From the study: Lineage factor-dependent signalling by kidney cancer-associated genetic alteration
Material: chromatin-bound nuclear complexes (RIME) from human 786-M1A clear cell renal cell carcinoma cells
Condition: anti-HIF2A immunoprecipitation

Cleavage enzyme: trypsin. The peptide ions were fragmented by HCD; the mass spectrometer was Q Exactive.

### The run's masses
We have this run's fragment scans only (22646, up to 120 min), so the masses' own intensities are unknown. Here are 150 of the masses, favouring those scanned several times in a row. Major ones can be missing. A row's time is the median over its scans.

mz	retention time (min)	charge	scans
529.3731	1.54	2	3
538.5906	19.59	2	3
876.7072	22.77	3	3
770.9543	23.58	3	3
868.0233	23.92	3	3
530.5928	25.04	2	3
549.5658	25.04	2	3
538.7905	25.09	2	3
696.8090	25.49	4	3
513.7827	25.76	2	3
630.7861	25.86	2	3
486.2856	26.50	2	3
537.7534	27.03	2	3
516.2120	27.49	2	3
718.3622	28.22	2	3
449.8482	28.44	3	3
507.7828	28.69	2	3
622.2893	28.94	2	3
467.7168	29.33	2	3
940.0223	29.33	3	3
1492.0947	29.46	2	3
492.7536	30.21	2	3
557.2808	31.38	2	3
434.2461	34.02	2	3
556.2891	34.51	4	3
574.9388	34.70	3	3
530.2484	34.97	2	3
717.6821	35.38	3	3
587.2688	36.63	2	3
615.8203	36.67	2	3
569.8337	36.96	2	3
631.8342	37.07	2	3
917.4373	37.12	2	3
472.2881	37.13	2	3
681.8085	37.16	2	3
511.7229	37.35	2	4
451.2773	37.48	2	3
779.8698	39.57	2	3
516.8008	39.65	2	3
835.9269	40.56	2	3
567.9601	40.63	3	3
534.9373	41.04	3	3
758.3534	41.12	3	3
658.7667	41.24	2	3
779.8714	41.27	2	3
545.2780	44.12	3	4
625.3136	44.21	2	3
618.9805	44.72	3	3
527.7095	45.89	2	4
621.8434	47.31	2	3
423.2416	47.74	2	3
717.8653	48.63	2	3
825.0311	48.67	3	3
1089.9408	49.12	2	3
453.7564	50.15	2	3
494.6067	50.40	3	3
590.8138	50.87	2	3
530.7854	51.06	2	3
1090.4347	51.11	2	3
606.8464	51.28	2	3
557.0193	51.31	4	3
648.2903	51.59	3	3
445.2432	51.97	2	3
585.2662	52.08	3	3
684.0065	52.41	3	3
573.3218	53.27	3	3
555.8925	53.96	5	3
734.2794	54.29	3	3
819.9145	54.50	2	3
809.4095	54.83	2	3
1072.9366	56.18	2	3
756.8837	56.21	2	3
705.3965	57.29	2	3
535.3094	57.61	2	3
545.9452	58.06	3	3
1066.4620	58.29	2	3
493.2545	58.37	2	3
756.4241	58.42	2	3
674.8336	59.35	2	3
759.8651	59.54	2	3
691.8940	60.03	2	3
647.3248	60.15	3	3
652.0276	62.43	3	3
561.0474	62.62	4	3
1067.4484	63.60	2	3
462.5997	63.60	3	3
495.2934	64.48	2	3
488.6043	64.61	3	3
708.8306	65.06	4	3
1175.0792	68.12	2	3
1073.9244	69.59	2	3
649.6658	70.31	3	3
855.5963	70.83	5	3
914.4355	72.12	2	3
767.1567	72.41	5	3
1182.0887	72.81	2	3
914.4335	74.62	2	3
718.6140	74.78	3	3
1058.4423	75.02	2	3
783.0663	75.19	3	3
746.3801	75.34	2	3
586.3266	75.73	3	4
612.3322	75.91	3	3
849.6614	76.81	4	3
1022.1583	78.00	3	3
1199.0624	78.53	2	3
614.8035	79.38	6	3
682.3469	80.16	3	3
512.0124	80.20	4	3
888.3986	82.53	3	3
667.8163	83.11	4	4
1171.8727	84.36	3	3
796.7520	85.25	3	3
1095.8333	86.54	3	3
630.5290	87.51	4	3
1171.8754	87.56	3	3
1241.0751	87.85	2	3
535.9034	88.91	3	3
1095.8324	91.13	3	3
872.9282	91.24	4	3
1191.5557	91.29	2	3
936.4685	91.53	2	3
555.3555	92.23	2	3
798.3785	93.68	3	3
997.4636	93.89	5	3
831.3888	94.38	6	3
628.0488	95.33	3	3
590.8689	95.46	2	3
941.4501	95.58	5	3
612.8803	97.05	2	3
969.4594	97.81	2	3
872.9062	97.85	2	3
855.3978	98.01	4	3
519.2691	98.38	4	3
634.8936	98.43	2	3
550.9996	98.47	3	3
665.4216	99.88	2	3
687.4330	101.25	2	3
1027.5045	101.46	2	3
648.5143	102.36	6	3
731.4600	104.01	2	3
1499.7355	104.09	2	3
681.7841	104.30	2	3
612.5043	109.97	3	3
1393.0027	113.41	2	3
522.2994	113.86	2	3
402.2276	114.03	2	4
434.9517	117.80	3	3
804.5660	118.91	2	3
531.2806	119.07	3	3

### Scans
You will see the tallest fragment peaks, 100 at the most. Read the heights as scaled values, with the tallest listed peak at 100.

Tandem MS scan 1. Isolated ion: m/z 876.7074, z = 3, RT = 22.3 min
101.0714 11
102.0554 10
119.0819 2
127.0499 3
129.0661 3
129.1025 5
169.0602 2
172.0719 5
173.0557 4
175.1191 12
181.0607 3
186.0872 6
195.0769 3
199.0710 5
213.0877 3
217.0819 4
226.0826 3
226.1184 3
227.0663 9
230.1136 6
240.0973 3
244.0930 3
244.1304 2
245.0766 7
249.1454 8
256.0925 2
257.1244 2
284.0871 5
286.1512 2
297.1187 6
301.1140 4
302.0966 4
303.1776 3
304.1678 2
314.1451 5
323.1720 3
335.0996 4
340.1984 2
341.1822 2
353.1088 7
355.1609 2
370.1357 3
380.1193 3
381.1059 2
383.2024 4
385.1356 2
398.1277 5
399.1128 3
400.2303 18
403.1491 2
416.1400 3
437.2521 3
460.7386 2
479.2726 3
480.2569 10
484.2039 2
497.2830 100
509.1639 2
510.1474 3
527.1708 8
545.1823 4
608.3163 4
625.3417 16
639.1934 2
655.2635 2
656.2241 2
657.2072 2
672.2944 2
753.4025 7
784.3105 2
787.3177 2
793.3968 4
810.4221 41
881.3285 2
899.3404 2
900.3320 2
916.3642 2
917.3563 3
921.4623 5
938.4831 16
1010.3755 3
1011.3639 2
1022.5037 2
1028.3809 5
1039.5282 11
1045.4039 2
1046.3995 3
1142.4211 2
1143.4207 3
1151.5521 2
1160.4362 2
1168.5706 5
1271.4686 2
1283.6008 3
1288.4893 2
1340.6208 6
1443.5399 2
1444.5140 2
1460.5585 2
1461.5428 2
Sequence: EDGNEEDKENQGDETQGQQPPQR (firm, 98%)
From: Y-box-binding protein 1 (YBX1, P67809)
Annotation:
- 101.0714: immonium Q
- 102.0554: a1
- 172.0719: GN internal
- 173.0557: DG internal
- 175.1191: y1
- 186.0872: QG internal
- 217.0819: a2
- 226.0826: NE-H2O internal
- 226.1184: QP internal
- 227.0663: b2-H2O
- 230.1136: TQ internal
- 244.0930: NE internal
- 244.1304: DK internal
- 245.0766: b2
- 249.1454: y4^2
- 257.1244: QQ internal
- 284.0871: b3-H2O
- 286.1512: y2-NH3
- 301.1140: GNE internal
- 302.0966: b3
- 303.1776: y2
- 314.1451: QGQ internal
- 323.1720: QPP internal
- 383.2024: y3-NH3
- 398.1277: b4-H2O
- 399.1128: b4-NH3
- 400.2303: y3
- 403.1491: GDET internal
- 416.1400: b4
- 479.2726: y4-H2O
- 480.2569: y4-NH3
- 497.2830: y4
- 527.1708: b5-H2O
- 545.1823: b5
- 608.3163: y5-NH3
- 625.3417: y5
- 657.2072: b6-NH3
- 753.4025: y6
- 793.3968: y7-NH3
- 810.4221: y7
- 899.3404: b8-H2O
- 917.3563: b8
- 921.4623: y8-NH3
- 938.4831: y8
- 1022.5037: y9-NH3
- 1028.3809: b9-H2O
- 1039.5282: y9
- 1046.3995: b9
- 1142.4211: b10-H2O
- 1143.4207: b10-H2O isotope
- 1151.5521: y10-NH3
- 1160.4362: b10
- 1168.5706: y10
- 1271.4686: b11-NH3
- 1283.6008: y11
- 1288.4893: b11
- 1340.6208: y12

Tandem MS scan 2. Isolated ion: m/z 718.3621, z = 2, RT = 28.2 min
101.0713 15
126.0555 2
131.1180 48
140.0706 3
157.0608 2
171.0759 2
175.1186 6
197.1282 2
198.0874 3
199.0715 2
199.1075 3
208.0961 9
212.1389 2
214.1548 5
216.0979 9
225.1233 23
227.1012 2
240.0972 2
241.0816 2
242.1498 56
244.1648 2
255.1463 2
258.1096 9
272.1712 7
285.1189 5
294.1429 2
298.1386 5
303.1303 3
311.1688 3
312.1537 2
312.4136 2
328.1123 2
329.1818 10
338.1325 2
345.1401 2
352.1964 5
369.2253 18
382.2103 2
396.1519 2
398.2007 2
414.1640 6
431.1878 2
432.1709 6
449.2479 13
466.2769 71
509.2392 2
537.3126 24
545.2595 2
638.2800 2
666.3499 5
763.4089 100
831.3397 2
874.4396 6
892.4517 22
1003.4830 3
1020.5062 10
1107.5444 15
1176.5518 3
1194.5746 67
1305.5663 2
Sequence: LQSSQEPEAPPPR (firm, 99%)
From: Melanoma-associated antigen D2 (MAGED2, Q9UNF1)
Annotation:
- 101.0713: immonium Q
- 175.1186: y1
- 198.0874: QS-H2O internal
- 199.1075: EP-CO internal
- 214.1548: a2
- 216.0979: QS internal
- 225.1233: b2-NH3
- 227.1012: EP internal
- 240.0972: QE-H2O internal
- 242.1498: b2
- 255.1463: y2-NH3
- 258.1096: QE internal
- 272.1712: y2
- 285.1189: QSS-H2O internal
- 298.1386: PEA internal
- 303.1303: QSS internal
- 311.1688: b3-H2O
- 312.1537: b3-NH3
- 329.1818: b3
- 345.1401: SQE internal
- 352.1964: y3-NH3
- 369.2253: y3
- 382.2103: y7^2
- 398.2007: b4-H2O
- 431.1878: QSSQ internal
- 432.1709: SSQE internal
- 449.2479: y4-NH3
- 466.2769: y4
- 537.3126: y5
- 666.3499: y6
- 763.4089: y7
- 874.4396: y8-H2O
- 892.4517: y8
- 1003.4830: y9-NH3
- 1020.5062: y9
- 1107.5444: y10
- 1194.5746: y11

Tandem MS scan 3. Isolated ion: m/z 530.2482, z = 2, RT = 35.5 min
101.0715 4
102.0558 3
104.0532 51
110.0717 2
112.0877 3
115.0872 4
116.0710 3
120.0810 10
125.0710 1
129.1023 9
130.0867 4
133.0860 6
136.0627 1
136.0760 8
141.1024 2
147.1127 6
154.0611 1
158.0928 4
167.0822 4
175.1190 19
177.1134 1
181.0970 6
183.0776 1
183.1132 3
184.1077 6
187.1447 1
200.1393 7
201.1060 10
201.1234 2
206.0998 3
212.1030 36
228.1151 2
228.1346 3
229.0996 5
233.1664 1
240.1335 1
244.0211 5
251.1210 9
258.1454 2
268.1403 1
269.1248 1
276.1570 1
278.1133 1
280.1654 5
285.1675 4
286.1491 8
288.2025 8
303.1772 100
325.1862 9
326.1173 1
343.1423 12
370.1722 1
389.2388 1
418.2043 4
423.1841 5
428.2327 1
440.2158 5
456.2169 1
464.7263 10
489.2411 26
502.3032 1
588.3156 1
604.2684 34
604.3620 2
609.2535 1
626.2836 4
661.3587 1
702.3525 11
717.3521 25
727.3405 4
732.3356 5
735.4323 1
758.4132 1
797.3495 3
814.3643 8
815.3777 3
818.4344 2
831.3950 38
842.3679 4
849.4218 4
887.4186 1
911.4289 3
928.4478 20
Sequence: QAQQNMDPK (good, 85%)
From: G1/S-specific cyclin-D1 (CCND1, P24385)
Annotation:
- 101.0715: a1
- 104.0532: immonium M
- 129.1023: y1-H2O
- 130.0867: y1-NH3
- 147.1127: y1
- 183.0776: b2-NH3
- 456.2169: b4
- 604.2684: y5
- 732.3356: y6
- 842.3679: y7-H2O

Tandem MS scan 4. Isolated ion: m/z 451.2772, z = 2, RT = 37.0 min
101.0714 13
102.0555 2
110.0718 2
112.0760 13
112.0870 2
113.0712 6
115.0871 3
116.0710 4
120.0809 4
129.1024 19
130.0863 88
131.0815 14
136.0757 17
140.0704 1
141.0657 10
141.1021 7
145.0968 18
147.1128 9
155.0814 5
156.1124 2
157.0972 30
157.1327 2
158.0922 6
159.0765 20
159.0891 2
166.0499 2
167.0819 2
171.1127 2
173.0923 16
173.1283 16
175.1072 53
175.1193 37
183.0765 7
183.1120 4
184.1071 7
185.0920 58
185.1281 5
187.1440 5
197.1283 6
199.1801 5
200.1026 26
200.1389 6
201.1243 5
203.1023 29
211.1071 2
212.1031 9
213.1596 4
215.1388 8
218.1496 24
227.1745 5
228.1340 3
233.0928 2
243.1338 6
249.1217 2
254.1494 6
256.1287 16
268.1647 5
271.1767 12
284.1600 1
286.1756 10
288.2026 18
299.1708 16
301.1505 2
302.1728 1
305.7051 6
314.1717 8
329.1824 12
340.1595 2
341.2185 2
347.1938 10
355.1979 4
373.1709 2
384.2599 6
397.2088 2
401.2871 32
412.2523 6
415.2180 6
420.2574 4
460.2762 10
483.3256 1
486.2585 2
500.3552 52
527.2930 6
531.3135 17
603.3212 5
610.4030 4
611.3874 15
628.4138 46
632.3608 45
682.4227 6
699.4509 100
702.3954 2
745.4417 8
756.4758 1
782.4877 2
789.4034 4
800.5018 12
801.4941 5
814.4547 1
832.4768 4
Sequence: TTAQVLIR (firm, 99%)
From: Aldo-keto reductase family 1 member B1 (AKR1B1, P15121) (or a close relative)
Annotation:
- 101.0714: immonium Q
- 112.0870: immonium R-NH3
- 145.0968: TA-CO internal
- 155.0814: TA-H2O internal
- 158.0922: y1-NH3
- 173.0923: TA internal
- 175.1072: a2
- 175.1193: y1
- 185.0920: b2-H2O
- 199.1801: LI-CO internal
- 200.1026: AQ internal
- 200.1389: QV-CO internal
- 203.1023: b2
- 213.1596: VL internal
- 227.1745: LI internal
- 228.1340: QV internal
- 256.1287: b3-H2O
- 271.1767: y2-NH3
- 288.2026: y2
- 299.1708: AQV internal
- 301.1505: TAQ internal
- 341.2185: QVL internal
- 384.2599: y3-NH3
- 401.2871: y3
- 412.2523: AQVL internal
- 483.3256: y4-NH3
- 500.3552: y4
- 611.3874: y5-NH3
- 628.4138: y5
- 682.4227: y6-NH3
- 699.4509: y6
- 782.4877: y7-H2O
- 800.5018: y7
Likely also present: ASITALEAK (2+, m/z 452.26): y1 147.1128, b2 159.0765, y2 218.1496, y3 347.1938, y4 460.2762, y5 531.3135, y6 632.3608, y7 745.4417, y8 832.4768

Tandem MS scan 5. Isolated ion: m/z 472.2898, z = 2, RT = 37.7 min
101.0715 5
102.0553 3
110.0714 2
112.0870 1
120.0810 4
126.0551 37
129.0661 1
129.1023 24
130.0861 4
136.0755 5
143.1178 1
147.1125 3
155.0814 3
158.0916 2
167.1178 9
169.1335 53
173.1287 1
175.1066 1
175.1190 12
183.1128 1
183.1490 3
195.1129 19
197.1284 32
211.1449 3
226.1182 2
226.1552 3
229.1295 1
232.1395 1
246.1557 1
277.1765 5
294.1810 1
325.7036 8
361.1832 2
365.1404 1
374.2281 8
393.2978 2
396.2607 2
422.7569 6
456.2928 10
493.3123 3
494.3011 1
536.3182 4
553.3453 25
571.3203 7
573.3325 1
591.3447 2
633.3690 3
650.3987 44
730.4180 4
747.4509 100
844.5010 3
Sequence: VPPPPPIAR (firm, 99%)
From: Heterogeneous nuclear ribonucleoproteins C1/C2 (HNRNPC, P07910)
Annotation:
- 112.0870: immonium R-NH3
- 158.0916: y1-NH3
- 167.1178: PP-CO internal
- 169.1335: a2
- 175.1190: y1
- 183.1490: PI-CO internal
- 195.1129: PP internal
- 197.1284: b2
- 211.1449: PI internal
- 229.1295: y2-NH3
- 246.1557: y2
- 277.1765: y5^2
- 294.1810: b3
- 325.7036: y6^2
- 374.2281: y7^2
- 422.7569: y8^2
- 456.2928: y4
- 536.3182: y5-NH3
- 553.3453: y5
- 633.3690: y6-NH3
- 650.3987: y6
- 730.4180: y7-NH3
- 747.4509: y7
- 844.5010: y8

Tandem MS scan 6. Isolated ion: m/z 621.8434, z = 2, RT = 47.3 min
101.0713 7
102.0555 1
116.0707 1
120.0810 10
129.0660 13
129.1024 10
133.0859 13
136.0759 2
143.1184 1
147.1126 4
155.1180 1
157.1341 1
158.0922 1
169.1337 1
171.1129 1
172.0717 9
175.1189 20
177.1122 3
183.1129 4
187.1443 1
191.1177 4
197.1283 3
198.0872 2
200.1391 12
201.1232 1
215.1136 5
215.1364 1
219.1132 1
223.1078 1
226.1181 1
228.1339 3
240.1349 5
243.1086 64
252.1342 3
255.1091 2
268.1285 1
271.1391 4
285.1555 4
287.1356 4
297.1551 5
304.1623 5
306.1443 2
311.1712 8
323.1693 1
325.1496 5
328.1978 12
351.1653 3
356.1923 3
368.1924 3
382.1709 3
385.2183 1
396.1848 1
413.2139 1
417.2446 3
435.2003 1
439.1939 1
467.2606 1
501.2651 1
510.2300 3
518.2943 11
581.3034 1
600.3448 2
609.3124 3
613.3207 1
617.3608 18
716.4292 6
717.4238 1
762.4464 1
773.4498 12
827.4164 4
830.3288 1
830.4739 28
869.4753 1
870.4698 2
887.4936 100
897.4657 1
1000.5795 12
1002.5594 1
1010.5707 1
Sequence: AGNLGGGVVTIER (firm, 99%)
From: Large ribosomal subunit protein eL22 (RPL22, P35268)
Annotation:
- 101.0713: a2
- 102.0555: immonium E
- 129.0660: b2
- 143.1184: LG-CO internal
- 158.0922: y1-NH3
- 171.1129: LG internal
- 172.0717: GN internal
- 175.1189: y1
- 183.1129: VT-H2O internal
- 200.1391: NL-CO internal
- 201.1232: VT internal
- 215.1136: a3
- 228.1339: NL internal
- 243.1086: b3
- 271.1391: GGGV internal
- 285.1555: GNL internal
- 287.1356: y2-NH3
- 304.1623: y2
- 328.1978: a4
- 356.1923: b4
- 385.2183: a5
- 396.1848: b5-NH3
- 413.2139: b5
- 417.2446: y3
- 501.2651: y4-NH3
- 510.2300: b7-NH3
- 518.2943: y4
- 617.3608: y5
- 716.4292: y6
- 773.4498: y7
- 830.4739: y8
- 869.4753: y9-H2O
- 870.4698: y9-NH3
- 887.4936: y9
- 1000.5795: y10

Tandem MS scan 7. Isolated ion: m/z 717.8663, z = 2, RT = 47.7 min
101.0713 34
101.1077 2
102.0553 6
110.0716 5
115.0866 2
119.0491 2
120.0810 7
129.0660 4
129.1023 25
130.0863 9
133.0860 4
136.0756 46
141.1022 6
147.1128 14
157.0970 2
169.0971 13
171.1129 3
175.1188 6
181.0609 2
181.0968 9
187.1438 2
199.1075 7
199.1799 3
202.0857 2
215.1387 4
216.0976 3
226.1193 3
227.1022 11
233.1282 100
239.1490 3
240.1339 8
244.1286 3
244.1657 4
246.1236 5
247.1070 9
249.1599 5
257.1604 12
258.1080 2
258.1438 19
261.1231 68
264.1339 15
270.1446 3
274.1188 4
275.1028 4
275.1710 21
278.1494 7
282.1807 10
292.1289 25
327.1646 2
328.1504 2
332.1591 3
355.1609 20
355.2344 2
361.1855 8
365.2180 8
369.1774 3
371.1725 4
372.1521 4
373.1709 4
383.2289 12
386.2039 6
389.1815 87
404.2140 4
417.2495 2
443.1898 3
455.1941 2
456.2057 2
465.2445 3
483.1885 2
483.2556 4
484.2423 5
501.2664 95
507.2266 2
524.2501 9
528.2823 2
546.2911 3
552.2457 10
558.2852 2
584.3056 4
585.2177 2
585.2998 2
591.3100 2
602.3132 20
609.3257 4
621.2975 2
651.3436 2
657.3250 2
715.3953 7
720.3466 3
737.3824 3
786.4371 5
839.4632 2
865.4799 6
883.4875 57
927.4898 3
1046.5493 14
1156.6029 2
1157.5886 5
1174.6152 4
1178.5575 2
Sequence: PYQYPALTPEQK (firm, 99%)
From: Fructose-bisphosphate aldolase A (ALDOA, P04075)
Annotation:
- 101.0713: immonium Q
- 101.1077: immonium K
- 102.0553: immonium E
- 129.1023: y1-H2O
- 130.0863: y1-NH3
- 136.0756: immonium Y
- 141.1022: PA-CO internal
- 147.1128: y1
- 169.0971: PA internal
- 171.1129: TP-CO internal
- 181.0968: TP-H2O internal
- 187.1438: LT-CO internal
- 199.1075: TP internal
- 215.1387: LT internal
- 227.1022: PE internal
- 233.1282: a2
- 257.1604: y2-H2O
- 258.1080: EQ internal
- 258.1438: y2-NH3
- 261.1231: b2
- 264.1339: YQ-CO internal
- 275.1710: y2
- 282.1807: PAL internal
- 292.1289: YQ internal
- 328.1504: TPE internal
- 332.1591: YPA internal
- 355.1609: PEQ internal
- 361.1855: a3
- 371.1725: b3-H2O
- 372.1521: b3-NH3
- 383.2289: PALT internal
- 386.2039: y3-H2O
- 389.1815: b3
- 404.2140: y3
- 455.1941: YQY internal
- 456.2057: TPEQ internal
- 483.2556: y4-H2O
- 484.2423: y4-NH3
- 501.2664: y4
- 524.2501: a4
- 552.2457: b4
- 584.3056: y5-H2O
- 602.3132: y5
- 609.3257: PALTPE internal
- 715.3953: y6
- 786.4371: y7
- 865.4799: y8-H2O
- 883.4875: y8
- 1046.5493: y9
- 1156.6029: y10-H2O
- 1157.5886: y10-NH3
- 1174.6152: y10

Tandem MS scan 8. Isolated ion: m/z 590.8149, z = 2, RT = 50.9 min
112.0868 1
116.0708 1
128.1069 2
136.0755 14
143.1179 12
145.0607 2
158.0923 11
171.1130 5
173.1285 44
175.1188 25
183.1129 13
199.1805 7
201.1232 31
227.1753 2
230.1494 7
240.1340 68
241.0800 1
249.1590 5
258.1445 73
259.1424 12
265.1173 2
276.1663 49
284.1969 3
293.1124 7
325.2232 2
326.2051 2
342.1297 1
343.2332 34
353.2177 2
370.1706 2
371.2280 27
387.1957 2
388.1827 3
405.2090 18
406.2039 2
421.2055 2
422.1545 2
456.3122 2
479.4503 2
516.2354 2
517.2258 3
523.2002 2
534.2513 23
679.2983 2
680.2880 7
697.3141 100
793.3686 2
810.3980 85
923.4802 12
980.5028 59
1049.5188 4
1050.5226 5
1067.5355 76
Sequence: ISGLIYEETR (firm, 99%)
From: Histone H4 (H4C1, P62805)
Annotation:
- 112.0868: immonium R-NH3
- 136.0755: immonium Y
- 143.1179: GL-CO internal
- 145.0607: SG internal
- 158.0923: y1-NH3
- 171.1130: GL internal
- 173.1285: a2
- 175.1188: y1
- 183.1129: b2-H2O
- 199.1805: LI-CO internal
- 201.1232: b2
- 227.1753: LI internal
- 230.1494: a3
- 240.1340: b3-H2O
- 258.1445: b3
- 259.1424: y2-NH3
- 265.1173: YE-CO internal
- 276.1663: y2
- 284.1969: GLI internal
- 293.1124: YE internal
- 343.2332: a4
- 353.2177: b4-H2O
- 371.2280: b4
- 387.1957: y3-H2O
- 388.1827: y3-NH3
- 405.2090: y3
- 422.1545: YEE internal
- 516.2354: y4-H2O
- 517.2258: y4-NH3
- 523.2002: YEET internal
- 534.2513: y4
- 679.2983: y5-H2O
- 680.2880: y5-NH3
- 697.3141: y5
- 793.3686: y6-NH3
- 810.3980: y6
- 923.4802: y7
- 980.5028: y8
- 1049.5188: y9-H2O
- 1050.5226: y9-H2O isotope
- 1067.5355: y9

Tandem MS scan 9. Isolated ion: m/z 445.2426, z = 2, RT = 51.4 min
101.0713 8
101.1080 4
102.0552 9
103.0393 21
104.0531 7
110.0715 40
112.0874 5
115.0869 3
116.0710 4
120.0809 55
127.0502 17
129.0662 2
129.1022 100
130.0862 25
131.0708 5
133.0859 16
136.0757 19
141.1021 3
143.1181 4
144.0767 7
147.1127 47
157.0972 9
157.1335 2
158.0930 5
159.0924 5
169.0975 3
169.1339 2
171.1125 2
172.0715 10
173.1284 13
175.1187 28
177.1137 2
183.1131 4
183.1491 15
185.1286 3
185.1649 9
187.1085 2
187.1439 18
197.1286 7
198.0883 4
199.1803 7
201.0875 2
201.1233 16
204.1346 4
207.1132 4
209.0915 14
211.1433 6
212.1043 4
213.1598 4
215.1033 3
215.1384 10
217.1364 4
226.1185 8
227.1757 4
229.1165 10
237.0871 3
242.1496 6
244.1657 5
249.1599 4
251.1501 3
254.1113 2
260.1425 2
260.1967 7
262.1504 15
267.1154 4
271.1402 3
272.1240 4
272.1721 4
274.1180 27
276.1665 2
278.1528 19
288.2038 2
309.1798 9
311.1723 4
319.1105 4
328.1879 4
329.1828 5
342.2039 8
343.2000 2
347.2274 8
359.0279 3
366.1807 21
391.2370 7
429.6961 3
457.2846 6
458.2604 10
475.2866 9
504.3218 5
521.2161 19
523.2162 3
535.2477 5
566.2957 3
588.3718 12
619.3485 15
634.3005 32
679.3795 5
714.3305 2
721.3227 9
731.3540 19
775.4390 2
Sequence: NGVDLLMK (firm, 99%)
From: Actin-related protein 2/3 complex subunit 5-like protein (ARPC5L, Q9BPX5) (or a close relative)
Annotation:
- 101.1080: immonium K
- 104.0531: immonium M
- 129.1022: y1-H2O
- 130.0862: y1-NH3
- 144.0767: a2
- 147.1127: y1
- 172.0715: b2
- 254.1113: b3-NH3
- 260.1425: y2-H2O
- 271.1402: b3
- 278.1528: y2
- 391.2370: y3
- 504.3218: y4
- 619.3485: y5
- 775.4390: y7

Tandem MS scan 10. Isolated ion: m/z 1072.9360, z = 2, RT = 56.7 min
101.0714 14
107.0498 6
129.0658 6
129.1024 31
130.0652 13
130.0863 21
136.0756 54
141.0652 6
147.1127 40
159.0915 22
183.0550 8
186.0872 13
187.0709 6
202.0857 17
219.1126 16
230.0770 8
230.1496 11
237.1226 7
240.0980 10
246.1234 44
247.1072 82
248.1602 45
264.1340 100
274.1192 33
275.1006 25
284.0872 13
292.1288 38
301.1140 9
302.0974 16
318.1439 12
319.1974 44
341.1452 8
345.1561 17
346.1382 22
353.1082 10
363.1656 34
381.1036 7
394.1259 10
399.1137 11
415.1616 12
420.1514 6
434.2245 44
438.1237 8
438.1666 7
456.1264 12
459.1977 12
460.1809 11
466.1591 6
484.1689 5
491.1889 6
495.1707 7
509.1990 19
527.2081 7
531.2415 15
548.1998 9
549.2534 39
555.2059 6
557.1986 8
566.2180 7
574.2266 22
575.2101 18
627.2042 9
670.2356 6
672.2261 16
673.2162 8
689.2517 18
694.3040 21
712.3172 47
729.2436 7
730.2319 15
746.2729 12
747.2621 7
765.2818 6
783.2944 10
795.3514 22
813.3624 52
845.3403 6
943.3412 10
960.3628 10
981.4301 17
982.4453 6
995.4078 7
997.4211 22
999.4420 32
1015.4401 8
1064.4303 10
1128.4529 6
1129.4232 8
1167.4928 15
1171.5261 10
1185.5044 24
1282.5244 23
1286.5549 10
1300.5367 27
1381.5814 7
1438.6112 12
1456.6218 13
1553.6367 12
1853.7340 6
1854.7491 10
Sequence: [Gln->pyro-Glu]-QYANDNGVDGEWTYDDATK (firm, 99%)
From: Immunoglobulin G-binding protein G (spg, P06654, Streptococcus sp.), a common contaminant
Annotation:
- 101.0714: immonium Q
- 129.1024: y1-H2O
- 130.0863: y1-NH3
- 136.0756: immonium Y
- 147.1127: y1
- 159.0915: immonium W
- 186.0872: AN internal
- 187.0709: GE internal
- 230.0770: ND internal
- 230.1496: y2-H2O
- 247.1072: a2
- 248.1602: y2
- 275.1006: b2
- 284.0872: DGE-H2O internal
- 301.1140: AND internal
- 302.0974: DGE internal
- 318.1439: a3
- 319.1974: y3
- 346.1382: b3
- 394.1259: YDD internal
- 434.2245: y4
- 460.1809: b4
- 495.1707: TYDD internal
- 531.2415: y5-H2O
- 549.2534: y5
- 557.1986: b5-H2O
- 575.2101: b5
- 672.2261: b6-NH3
- 689.2517: b6
- 694.3040: y6-H2O
- 712.3172: y6
- 729.2436: b7-NH3
- 746.2729: b7
- 795.3514: y7-H2O
- 813.3624: y7
- 845.3403: b8
- 943.3412: b9-NH3
- 960.3628: b9
- 981.4301: y8-H2O
- 999.4420: y8
- 1064.4303: parent-NH3^2
- 1167.4928: y10-H2O
- 1185.5044: y10
- 1282.5244: y11-H2O
- 1300.5367: y11
- 1381.5814: y12-H2O
- 1438.6112: y13-H2O
- 1456.6218: y13
- 1553.6367: y14-NH3
- 1853.7340: y17-NH3
- 1854.7491: y17-NH3 isotope

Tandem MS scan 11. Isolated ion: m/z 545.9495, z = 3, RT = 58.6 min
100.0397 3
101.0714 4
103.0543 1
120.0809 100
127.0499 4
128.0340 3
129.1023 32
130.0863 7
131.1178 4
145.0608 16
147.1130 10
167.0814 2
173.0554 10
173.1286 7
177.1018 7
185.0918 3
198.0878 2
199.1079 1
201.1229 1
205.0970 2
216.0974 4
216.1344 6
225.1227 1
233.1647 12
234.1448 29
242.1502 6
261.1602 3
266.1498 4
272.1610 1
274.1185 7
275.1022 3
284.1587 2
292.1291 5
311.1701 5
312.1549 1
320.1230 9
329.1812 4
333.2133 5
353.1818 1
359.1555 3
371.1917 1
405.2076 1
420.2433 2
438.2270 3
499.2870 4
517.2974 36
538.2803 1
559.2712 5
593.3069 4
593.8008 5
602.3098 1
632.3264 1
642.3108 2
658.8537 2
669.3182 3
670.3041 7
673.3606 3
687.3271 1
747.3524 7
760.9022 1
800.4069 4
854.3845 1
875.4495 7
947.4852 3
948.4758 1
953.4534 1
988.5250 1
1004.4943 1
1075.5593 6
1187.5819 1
Sequence: N[Deamidated]GFIQSLKDDPSVSK (firm, 99%)
From: Immunoglobulin G-binding protein A (spa, P38507, Staphylococcus aureus), a common contaminant
Annotation:
- 101.0714: immonium Q
- 120.0809: immonium F
- 129.1023: y1-H2O
- 130.0863: y1-NH3
- 145.0608: a2
- 147.1130: y1
- 167.0814: PS-H2O internal
- 173.0554: b2
- 173.1286: SL-CO internal
- 177.1018: GF-CO internal
- 185.0918: PS internal
- 198.0878: QS-H2O internal
- 201.1229: SL internal
- 205.0970: GF internal
- 216.0974: QS internal
- 216.1344: y2-H2O
- 233.1647: FI-CO internal
- 234.1448: y2
- 242.1502: IQ internal
- 261.1602: FI internal
- 266.1498: PSV-H2O internal
- 284.1587: PSV internal
- 292.1291: a3
- 311.1701: IQS-H2O internal
- 320.1230: b3
- 329.1812: IQS internal
- 333.2133: y3
- 359.1555: KDD internal
- 371.1917: PSVS internal
- 420.2433: y4
- 438.2270: y8^2
- 499.2870: y5-H2O
- 517.2974: y5
- 538.2803: y10^2
- 593.3069: y11-H2O^2
- 593.8008: y11-NH3^2
- 602.3098: y11^2
- 632.3264: y6
- 658.8537: y12^2
- 747.3524: y7
- 760.9022: y14^2
- 875.4495: y8
- 988.5250: y9
- 1004.4943: b9
- 1075.5593: y10

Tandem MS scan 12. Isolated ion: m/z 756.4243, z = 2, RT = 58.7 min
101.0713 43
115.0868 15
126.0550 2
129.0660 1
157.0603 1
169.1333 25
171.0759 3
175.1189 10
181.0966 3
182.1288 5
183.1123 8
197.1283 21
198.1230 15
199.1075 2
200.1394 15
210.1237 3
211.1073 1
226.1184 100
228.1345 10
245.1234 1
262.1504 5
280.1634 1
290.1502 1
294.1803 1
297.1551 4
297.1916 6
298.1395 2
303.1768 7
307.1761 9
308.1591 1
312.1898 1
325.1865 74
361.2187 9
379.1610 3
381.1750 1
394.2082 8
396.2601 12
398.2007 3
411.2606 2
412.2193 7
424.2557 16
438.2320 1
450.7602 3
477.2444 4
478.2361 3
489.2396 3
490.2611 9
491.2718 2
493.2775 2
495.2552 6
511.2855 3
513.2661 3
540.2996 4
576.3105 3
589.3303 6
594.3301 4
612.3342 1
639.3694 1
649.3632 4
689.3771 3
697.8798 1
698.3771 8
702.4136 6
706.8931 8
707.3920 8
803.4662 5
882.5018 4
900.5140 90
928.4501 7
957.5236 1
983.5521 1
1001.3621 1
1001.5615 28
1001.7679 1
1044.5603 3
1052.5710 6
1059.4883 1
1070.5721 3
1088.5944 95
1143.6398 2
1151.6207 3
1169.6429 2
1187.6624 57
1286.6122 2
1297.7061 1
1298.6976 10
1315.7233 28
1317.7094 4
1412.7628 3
Sequence: VPQVSTPTLVEVSR (firm, 99%)
From: Albumin (ALB, P02769, Bos taurus), a common contaminant
Annotation:
- 101.0713: immonium Q
- 169.1333: a2
- 175.1189: y1
- 181.0966: TP-H2O internal
- 197.1283: b2
- 198.1230: PQ-CO internal
- 199.1075: TP internal
- 200.1394: QV-CO internal
- 226.1184: PQ internal
- 228.1345: QV internal
- 245.1234: y2-NH3
- 262.1504: y2
- 294.1803: PTL-H2O internal
- 297.1916: a3
- 307.1761: b3-H2O
- 308.1591: b3-NH3
- 312.1898: PTL internal
- 325.1865: b3
- 361.2187: y3
- 396.2601: a4
- 411.2606: PTLV internal
- 412.2193: PQVS internal
- 424.2557: b4
- 450.7602: y8^2
- 490.2611: y4
- 493.2775: b5-H2O
- 511.2855: b5
- 513.2661: PQVST internal
- 540.2996: PTLVE internal
- 589.3303: y5
- 594.3301: y11^2
- 612.3342: b6
- 639.3694: PTLVEV internal
- 649.3632: y12-H2O^2
- 697.8798: y13-H2O^2
- 698.3771: y13-NH3^2
- 702.4136: y6
- 706.8931: y13^2
- 707.3920: y13^2 isotope
- 803.4662: y7
- 882.5018: y8-H2O
- 900.5140: y8
- 983.5521: y9-H2O
- 1001.5615: y9
- 1088.5944: y10
- 1151.6207: b11
- 1169.6429: y11-H2O
- 1187.6624: y11
- 1297.7061: y12-H2O
- 1298.6976: y12-NH3
- 1315.7233: y12
- 1412.7628: y13

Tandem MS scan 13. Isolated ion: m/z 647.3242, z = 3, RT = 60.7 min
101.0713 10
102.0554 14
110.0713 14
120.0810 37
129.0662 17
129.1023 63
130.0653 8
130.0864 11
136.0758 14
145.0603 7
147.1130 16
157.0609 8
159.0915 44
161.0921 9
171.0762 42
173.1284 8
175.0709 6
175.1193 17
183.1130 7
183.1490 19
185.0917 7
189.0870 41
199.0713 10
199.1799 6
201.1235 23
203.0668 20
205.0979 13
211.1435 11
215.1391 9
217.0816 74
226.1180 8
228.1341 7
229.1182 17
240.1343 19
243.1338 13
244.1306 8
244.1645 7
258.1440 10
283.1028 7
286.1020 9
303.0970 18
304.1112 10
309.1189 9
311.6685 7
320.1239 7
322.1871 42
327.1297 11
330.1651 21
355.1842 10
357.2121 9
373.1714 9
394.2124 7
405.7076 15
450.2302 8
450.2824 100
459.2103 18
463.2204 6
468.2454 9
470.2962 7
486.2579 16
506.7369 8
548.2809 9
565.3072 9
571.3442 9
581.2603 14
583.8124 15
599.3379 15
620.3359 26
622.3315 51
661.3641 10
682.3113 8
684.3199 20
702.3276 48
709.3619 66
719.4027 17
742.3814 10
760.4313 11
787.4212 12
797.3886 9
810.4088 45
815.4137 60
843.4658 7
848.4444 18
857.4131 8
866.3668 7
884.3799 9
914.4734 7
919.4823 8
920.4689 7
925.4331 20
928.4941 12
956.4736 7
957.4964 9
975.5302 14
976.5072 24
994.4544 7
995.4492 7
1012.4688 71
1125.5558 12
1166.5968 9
Sequence: TDLEKDIISDTSGDFRK (firm, 99%)
From: Annexin A2 (ANXA2, P07355) (or a close relative)
Annotation:
- 102.0554: immonium E
- 120.0810: immonium F
- 129.1023: y1-H2O
- 130.0864: y1-NH3
- 145.0603: SG internal
- 147.1130: y1
- 173.1284: IS-CO internal
- 175.0709: SD-CO internal
- 183.1130: IS-H2O internal
- 189.0870: a2
- 199.0713: b2-H2O
- 201.1235: IS internal
- 203.0668: SD internal
- 215.1391: LE-CO internal
- 217.0816: b2
- 229.1182: DL internal
- 240.1343: EK-H2O internal
- 243.1338: LE internal
- 244.1306: KD internal
- 258.1440: EK internal
- 286.1020: SDT-H2O internal
- 304.1112: SDT internal
- 311.6685: y5^2
- 320.1239: GDF internal
- 330.1651: b3
- 355.1842: y6^2
- 357.2121: KDI internal
- 373.1714: EKD internal
- 405.7076: y7^2
- 450.2824: y3
- 459.2103: b4
- 463.2204: y8^2
- 470.2962: KDII internal
- 486.2579: DLEK internal
- 506.7369: y9^2
- 548.2809: y4-NH3
- 565.3072: y4
- 622.3315: y5
- 684.3199: b6-H2O
- 702.3276: b6
- 709.3619: y6
- 787.4212: a7
- 810.4088: y7
- 815.4137: b7
- 925.4331: y8
- 928.4941: b8
- 994.4544: y9-H2O
- 995.4492: y9-NH3
- 1012.4688: y9
- 1125.5558: y10

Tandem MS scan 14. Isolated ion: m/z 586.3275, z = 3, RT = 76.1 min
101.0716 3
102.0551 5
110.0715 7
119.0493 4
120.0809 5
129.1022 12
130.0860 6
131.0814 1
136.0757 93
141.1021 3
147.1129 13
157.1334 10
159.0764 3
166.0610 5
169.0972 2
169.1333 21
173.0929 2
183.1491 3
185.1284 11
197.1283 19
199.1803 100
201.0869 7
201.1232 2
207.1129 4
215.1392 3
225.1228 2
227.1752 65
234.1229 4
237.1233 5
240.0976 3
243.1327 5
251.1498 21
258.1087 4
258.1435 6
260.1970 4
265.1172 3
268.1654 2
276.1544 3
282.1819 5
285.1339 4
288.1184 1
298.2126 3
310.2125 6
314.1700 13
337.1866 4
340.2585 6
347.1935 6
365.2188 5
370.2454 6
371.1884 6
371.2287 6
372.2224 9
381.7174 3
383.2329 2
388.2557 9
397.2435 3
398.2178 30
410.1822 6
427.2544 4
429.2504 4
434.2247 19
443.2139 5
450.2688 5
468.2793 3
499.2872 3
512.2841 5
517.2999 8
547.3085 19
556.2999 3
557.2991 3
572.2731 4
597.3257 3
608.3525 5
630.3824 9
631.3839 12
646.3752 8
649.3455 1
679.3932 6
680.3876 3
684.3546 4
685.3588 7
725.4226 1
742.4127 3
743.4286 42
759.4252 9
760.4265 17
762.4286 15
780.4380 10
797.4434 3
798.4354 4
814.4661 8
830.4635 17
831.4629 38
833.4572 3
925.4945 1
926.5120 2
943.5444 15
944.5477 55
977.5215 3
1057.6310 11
Sequence: IHFPLATYAPVISAEK (firm, 99%)
From: Tubulin alpha-1B chain (TUBA1B, P68363) (or a close relative)
Annotation:
- 102.0551: immonium E
- 110.0715: immonium H
- 120.0809: immonium F
- 129.1022: y1-H2O
- 130.0860: y1-NH3
- 136.0757: immonium Y
- 147.1129: y1
- 251.1498: b2
- 258.1435: y2-H2O
- 268.1654: APV internal
- 276.1544: y2
- 282.1819: PLA internal
- 288.1184: SAE internal
- 310.2125: PVI internal
- 347.1935: y3
- 371.2287: VISA internal
- 372.2224: y7^2
- 381.7174: b7-H2O^2
- 397.2435: PVIS internal
- 398.2178: b3
- 429.2504: FPLA internal
- 434.2247: y4
- 468.2793: PVISA internal
- 547.3085: y5
- 556.2999: b10^2
- 597.3257: PVISAE internal
- 608.3525: b5
- 646.3752: y6
- 679.3932: b6
- 680.3876: y13^2
- 725.4226: y7-H2O
- 743.4286: y7
- 762.4286: b7-H2O
- 780.4380: b7
- 797.4434: y8-NH3
- 814.4661: y8
- 925.4945: b8-H2O
- 977.5215: y9

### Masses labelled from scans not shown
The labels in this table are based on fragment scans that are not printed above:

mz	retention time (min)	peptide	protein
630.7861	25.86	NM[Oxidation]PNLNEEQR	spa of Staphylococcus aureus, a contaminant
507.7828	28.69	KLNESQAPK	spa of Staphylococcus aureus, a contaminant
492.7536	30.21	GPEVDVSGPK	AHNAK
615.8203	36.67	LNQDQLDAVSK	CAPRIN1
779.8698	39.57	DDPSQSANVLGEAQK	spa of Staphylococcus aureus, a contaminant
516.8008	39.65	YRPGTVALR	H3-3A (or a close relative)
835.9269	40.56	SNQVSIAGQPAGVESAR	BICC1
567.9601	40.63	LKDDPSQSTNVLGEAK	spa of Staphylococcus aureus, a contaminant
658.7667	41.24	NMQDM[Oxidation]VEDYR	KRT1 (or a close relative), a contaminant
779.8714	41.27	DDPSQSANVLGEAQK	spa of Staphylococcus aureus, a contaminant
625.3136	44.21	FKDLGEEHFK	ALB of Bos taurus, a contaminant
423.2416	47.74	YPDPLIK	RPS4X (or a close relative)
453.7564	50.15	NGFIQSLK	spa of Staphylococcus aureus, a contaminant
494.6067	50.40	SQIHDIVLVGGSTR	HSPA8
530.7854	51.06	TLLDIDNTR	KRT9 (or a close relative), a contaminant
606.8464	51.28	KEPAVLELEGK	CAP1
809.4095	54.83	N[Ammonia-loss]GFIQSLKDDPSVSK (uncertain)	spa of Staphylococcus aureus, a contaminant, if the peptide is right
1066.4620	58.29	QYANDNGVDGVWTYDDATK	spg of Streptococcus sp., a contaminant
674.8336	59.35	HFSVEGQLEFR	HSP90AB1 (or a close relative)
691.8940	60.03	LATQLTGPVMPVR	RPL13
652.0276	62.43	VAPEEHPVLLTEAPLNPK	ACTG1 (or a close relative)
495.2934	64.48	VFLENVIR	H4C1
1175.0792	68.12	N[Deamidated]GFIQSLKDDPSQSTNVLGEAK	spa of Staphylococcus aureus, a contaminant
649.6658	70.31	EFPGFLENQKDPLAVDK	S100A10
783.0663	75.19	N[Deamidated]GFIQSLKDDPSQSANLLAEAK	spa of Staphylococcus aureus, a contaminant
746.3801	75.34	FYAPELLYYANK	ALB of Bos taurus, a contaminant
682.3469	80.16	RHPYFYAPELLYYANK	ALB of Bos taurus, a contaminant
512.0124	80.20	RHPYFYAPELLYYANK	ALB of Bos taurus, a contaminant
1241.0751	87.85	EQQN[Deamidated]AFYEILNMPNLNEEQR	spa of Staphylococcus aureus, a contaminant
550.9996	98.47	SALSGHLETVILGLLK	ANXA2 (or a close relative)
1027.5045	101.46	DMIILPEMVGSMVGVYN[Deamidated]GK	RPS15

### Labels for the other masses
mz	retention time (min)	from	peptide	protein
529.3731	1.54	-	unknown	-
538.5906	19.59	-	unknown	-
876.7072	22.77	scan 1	EDGNEEDKENQGDETQGQQPPQR	YBX1
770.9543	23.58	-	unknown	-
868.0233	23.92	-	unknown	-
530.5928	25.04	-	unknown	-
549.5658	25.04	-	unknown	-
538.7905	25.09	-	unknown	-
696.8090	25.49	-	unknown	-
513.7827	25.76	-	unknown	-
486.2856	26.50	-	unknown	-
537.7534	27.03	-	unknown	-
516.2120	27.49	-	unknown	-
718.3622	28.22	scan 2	LQSSQEPEAPPPR	MAGED2
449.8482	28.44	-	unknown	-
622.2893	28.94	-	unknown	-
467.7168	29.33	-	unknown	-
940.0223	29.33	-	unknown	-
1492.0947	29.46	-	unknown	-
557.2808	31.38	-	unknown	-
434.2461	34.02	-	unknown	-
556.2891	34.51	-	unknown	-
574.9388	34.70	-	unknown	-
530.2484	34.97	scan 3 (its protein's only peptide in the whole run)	QAQQNMDPK	CCND1 (rests on one peptide)
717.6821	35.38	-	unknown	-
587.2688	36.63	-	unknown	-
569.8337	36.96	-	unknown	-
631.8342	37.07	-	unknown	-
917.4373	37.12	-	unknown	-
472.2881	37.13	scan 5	VPPPPPIAR	HNRNPC
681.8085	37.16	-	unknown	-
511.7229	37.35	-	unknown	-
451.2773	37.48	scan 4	TTAQVLIR	AKR1B1 (or a close relative)
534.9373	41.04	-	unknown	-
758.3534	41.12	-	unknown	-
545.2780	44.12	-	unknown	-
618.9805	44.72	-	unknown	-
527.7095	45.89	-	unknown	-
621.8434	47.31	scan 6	AGNLGGGVVTIER	RPL22
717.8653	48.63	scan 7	PYQYPALTPEQK	ALDOA
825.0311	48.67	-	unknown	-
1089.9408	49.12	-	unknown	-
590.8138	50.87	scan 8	ISGLIYEETR	H4C1
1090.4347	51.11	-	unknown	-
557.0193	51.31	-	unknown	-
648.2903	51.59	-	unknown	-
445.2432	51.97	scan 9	NGVDLLMK	ARPC5L (or a close relative)
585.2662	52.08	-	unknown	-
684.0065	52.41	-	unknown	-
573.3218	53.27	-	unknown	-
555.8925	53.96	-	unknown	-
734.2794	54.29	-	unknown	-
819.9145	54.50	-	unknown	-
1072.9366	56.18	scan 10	[Gln->pyro-Glu]-QYANDNGVDGEWTYDDATK	spg of Streptococcus sp., a contaminant
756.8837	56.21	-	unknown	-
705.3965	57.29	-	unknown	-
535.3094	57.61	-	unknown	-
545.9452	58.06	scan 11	N[Deamidated]GFIQSLKDDPSVSK	spa of Staphylococcus aureus, a contaminant
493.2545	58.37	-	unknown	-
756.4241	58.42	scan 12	VPQVSTPTLVEVSR	ALB of Bos taurus, a contaminant
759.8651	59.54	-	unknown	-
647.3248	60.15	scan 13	TDLEKDIISDTSGDFRK	ANXA2 (or a close relative)
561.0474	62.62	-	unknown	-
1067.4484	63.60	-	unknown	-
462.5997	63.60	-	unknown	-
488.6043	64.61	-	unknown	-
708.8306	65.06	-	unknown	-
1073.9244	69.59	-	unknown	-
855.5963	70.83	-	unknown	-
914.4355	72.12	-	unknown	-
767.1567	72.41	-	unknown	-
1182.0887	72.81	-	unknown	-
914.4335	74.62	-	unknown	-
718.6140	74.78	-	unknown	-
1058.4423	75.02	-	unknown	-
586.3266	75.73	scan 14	IHFPLATYAPVISAEK	TUBA1B (or a close relative)
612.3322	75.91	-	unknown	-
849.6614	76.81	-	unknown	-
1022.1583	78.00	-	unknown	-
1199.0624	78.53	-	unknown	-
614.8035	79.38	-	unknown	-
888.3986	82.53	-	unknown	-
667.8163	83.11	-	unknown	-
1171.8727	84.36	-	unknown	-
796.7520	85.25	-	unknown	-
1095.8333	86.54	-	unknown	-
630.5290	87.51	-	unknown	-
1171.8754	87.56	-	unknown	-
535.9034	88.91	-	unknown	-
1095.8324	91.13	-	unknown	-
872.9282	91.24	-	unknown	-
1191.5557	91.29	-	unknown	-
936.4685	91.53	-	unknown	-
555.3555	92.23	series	probably a PEG-type polymer or detergent, one of a series 44.026 Da apart in neutral mass	-
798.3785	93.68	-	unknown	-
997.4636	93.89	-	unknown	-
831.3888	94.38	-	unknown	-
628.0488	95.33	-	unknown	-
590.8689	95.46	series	probably a PEG-type polymer or detergent, one of a series 44.026 Da apart in neutral mass	-
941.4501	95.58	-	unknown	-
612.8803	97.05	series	probably a PEG-type polymer or detergent, one of a series 44.026 Da apart in neutral mass	-
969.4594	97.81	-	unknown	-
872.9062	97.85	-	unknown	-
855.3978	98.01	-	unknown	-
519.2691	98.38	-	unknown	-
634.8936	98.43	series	probably a PEG-type polymer or detergent, one of a series 44.026 Da apart in neutral mass	-
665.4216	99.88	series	probably a PEG-type polymer or detergent, one of a series 44.026 Da apart in neutral mass	-
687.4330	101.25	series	probably a PEG-type polymer or detergent, one of a series 44.026 Da apart in neutral mass	-
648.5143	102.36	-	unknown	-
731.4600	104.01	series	probably a PEG-type polymer or detergent, one of a series 44.026 Da apart in neutral mass	-
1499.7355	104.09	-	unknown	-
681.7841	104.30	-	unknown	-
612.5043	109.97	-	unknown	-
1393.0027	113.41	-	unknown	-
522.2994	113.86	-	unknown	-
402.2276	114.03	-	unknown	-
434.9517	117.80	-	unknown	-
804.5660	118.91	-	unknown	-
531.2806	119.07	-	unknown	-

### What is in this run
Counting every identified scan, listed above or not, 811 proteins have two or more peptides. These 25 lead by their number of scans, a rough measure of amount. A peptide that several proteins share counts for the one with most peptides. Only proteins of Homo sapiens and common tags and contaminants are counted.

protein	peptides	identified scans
Immunoglobulin G-binding protein A (spa, P38507, Staphylococcus aureus), a common contaminant	92	356
Albumin (ALB, P02769, Bos taurus), a common contaminant	51	262
Neuroblast differentiation-associated protein AHNAK (AHNAK, Q09666)	128	140
Myosin-9 (MYH9, P35579)	93	136
Vimentin (VIM, P08670)	51	123
Filamin-A (FLNA, P21333)	81	111
Immunoglobulin G-binding protein G (spg, P06654, Streptococcus sp.), a common contaminant	34	111
Plectin (PLEC, Q15149)	88	92
Actin, cytoplasmic 2 (ACTG1, P63261) (or a close relative)	41	85
Keratin, type II cytoskeletal 1 (KRT1, P04264), a common contaminant	29	63
Spectrin alpha chain, non-erythrocytic 1 (SPTAN1, Q13813)	57	59
Filamin-C (FLNC, Q14315)	47	59
Heat shock protein HSP 90-beta (HSP90AB1, P08238)	32	56
Spectrin beta chain, non-erythrocytic 1 (SPTBN1, Q01082)	49	51
Filamin-B (FLNB, O75369)	40	47
Alpha-actinin-4 (ACTN4, O43707)	36	47
Pyruvate kinase PKM (PKM, P14618)	26	47
Prelamin-A/C (LMNA, P02545)	30	46
Keratin, type II cytoskeletal 2 epidermal (KRT2, P35908), a common contaminant	30	46
Keratin, type I cytoskeletal 10 (KRT10, P13645), a common contaminant	27	46
Tubulin beta chain (TUBB, P07437)	24	45
Keratin, type I cytoskeletal 9 (KRT9, P35527), a common contaminant	26	43
DNA-dependent protein kinase catalytic subunit (PRKDC, P78527)	41	42
Elongation factor 2 (EEF2, P13639)	28	42
Clathrin heavy chain 1 (CLTC, Q00610)	37	39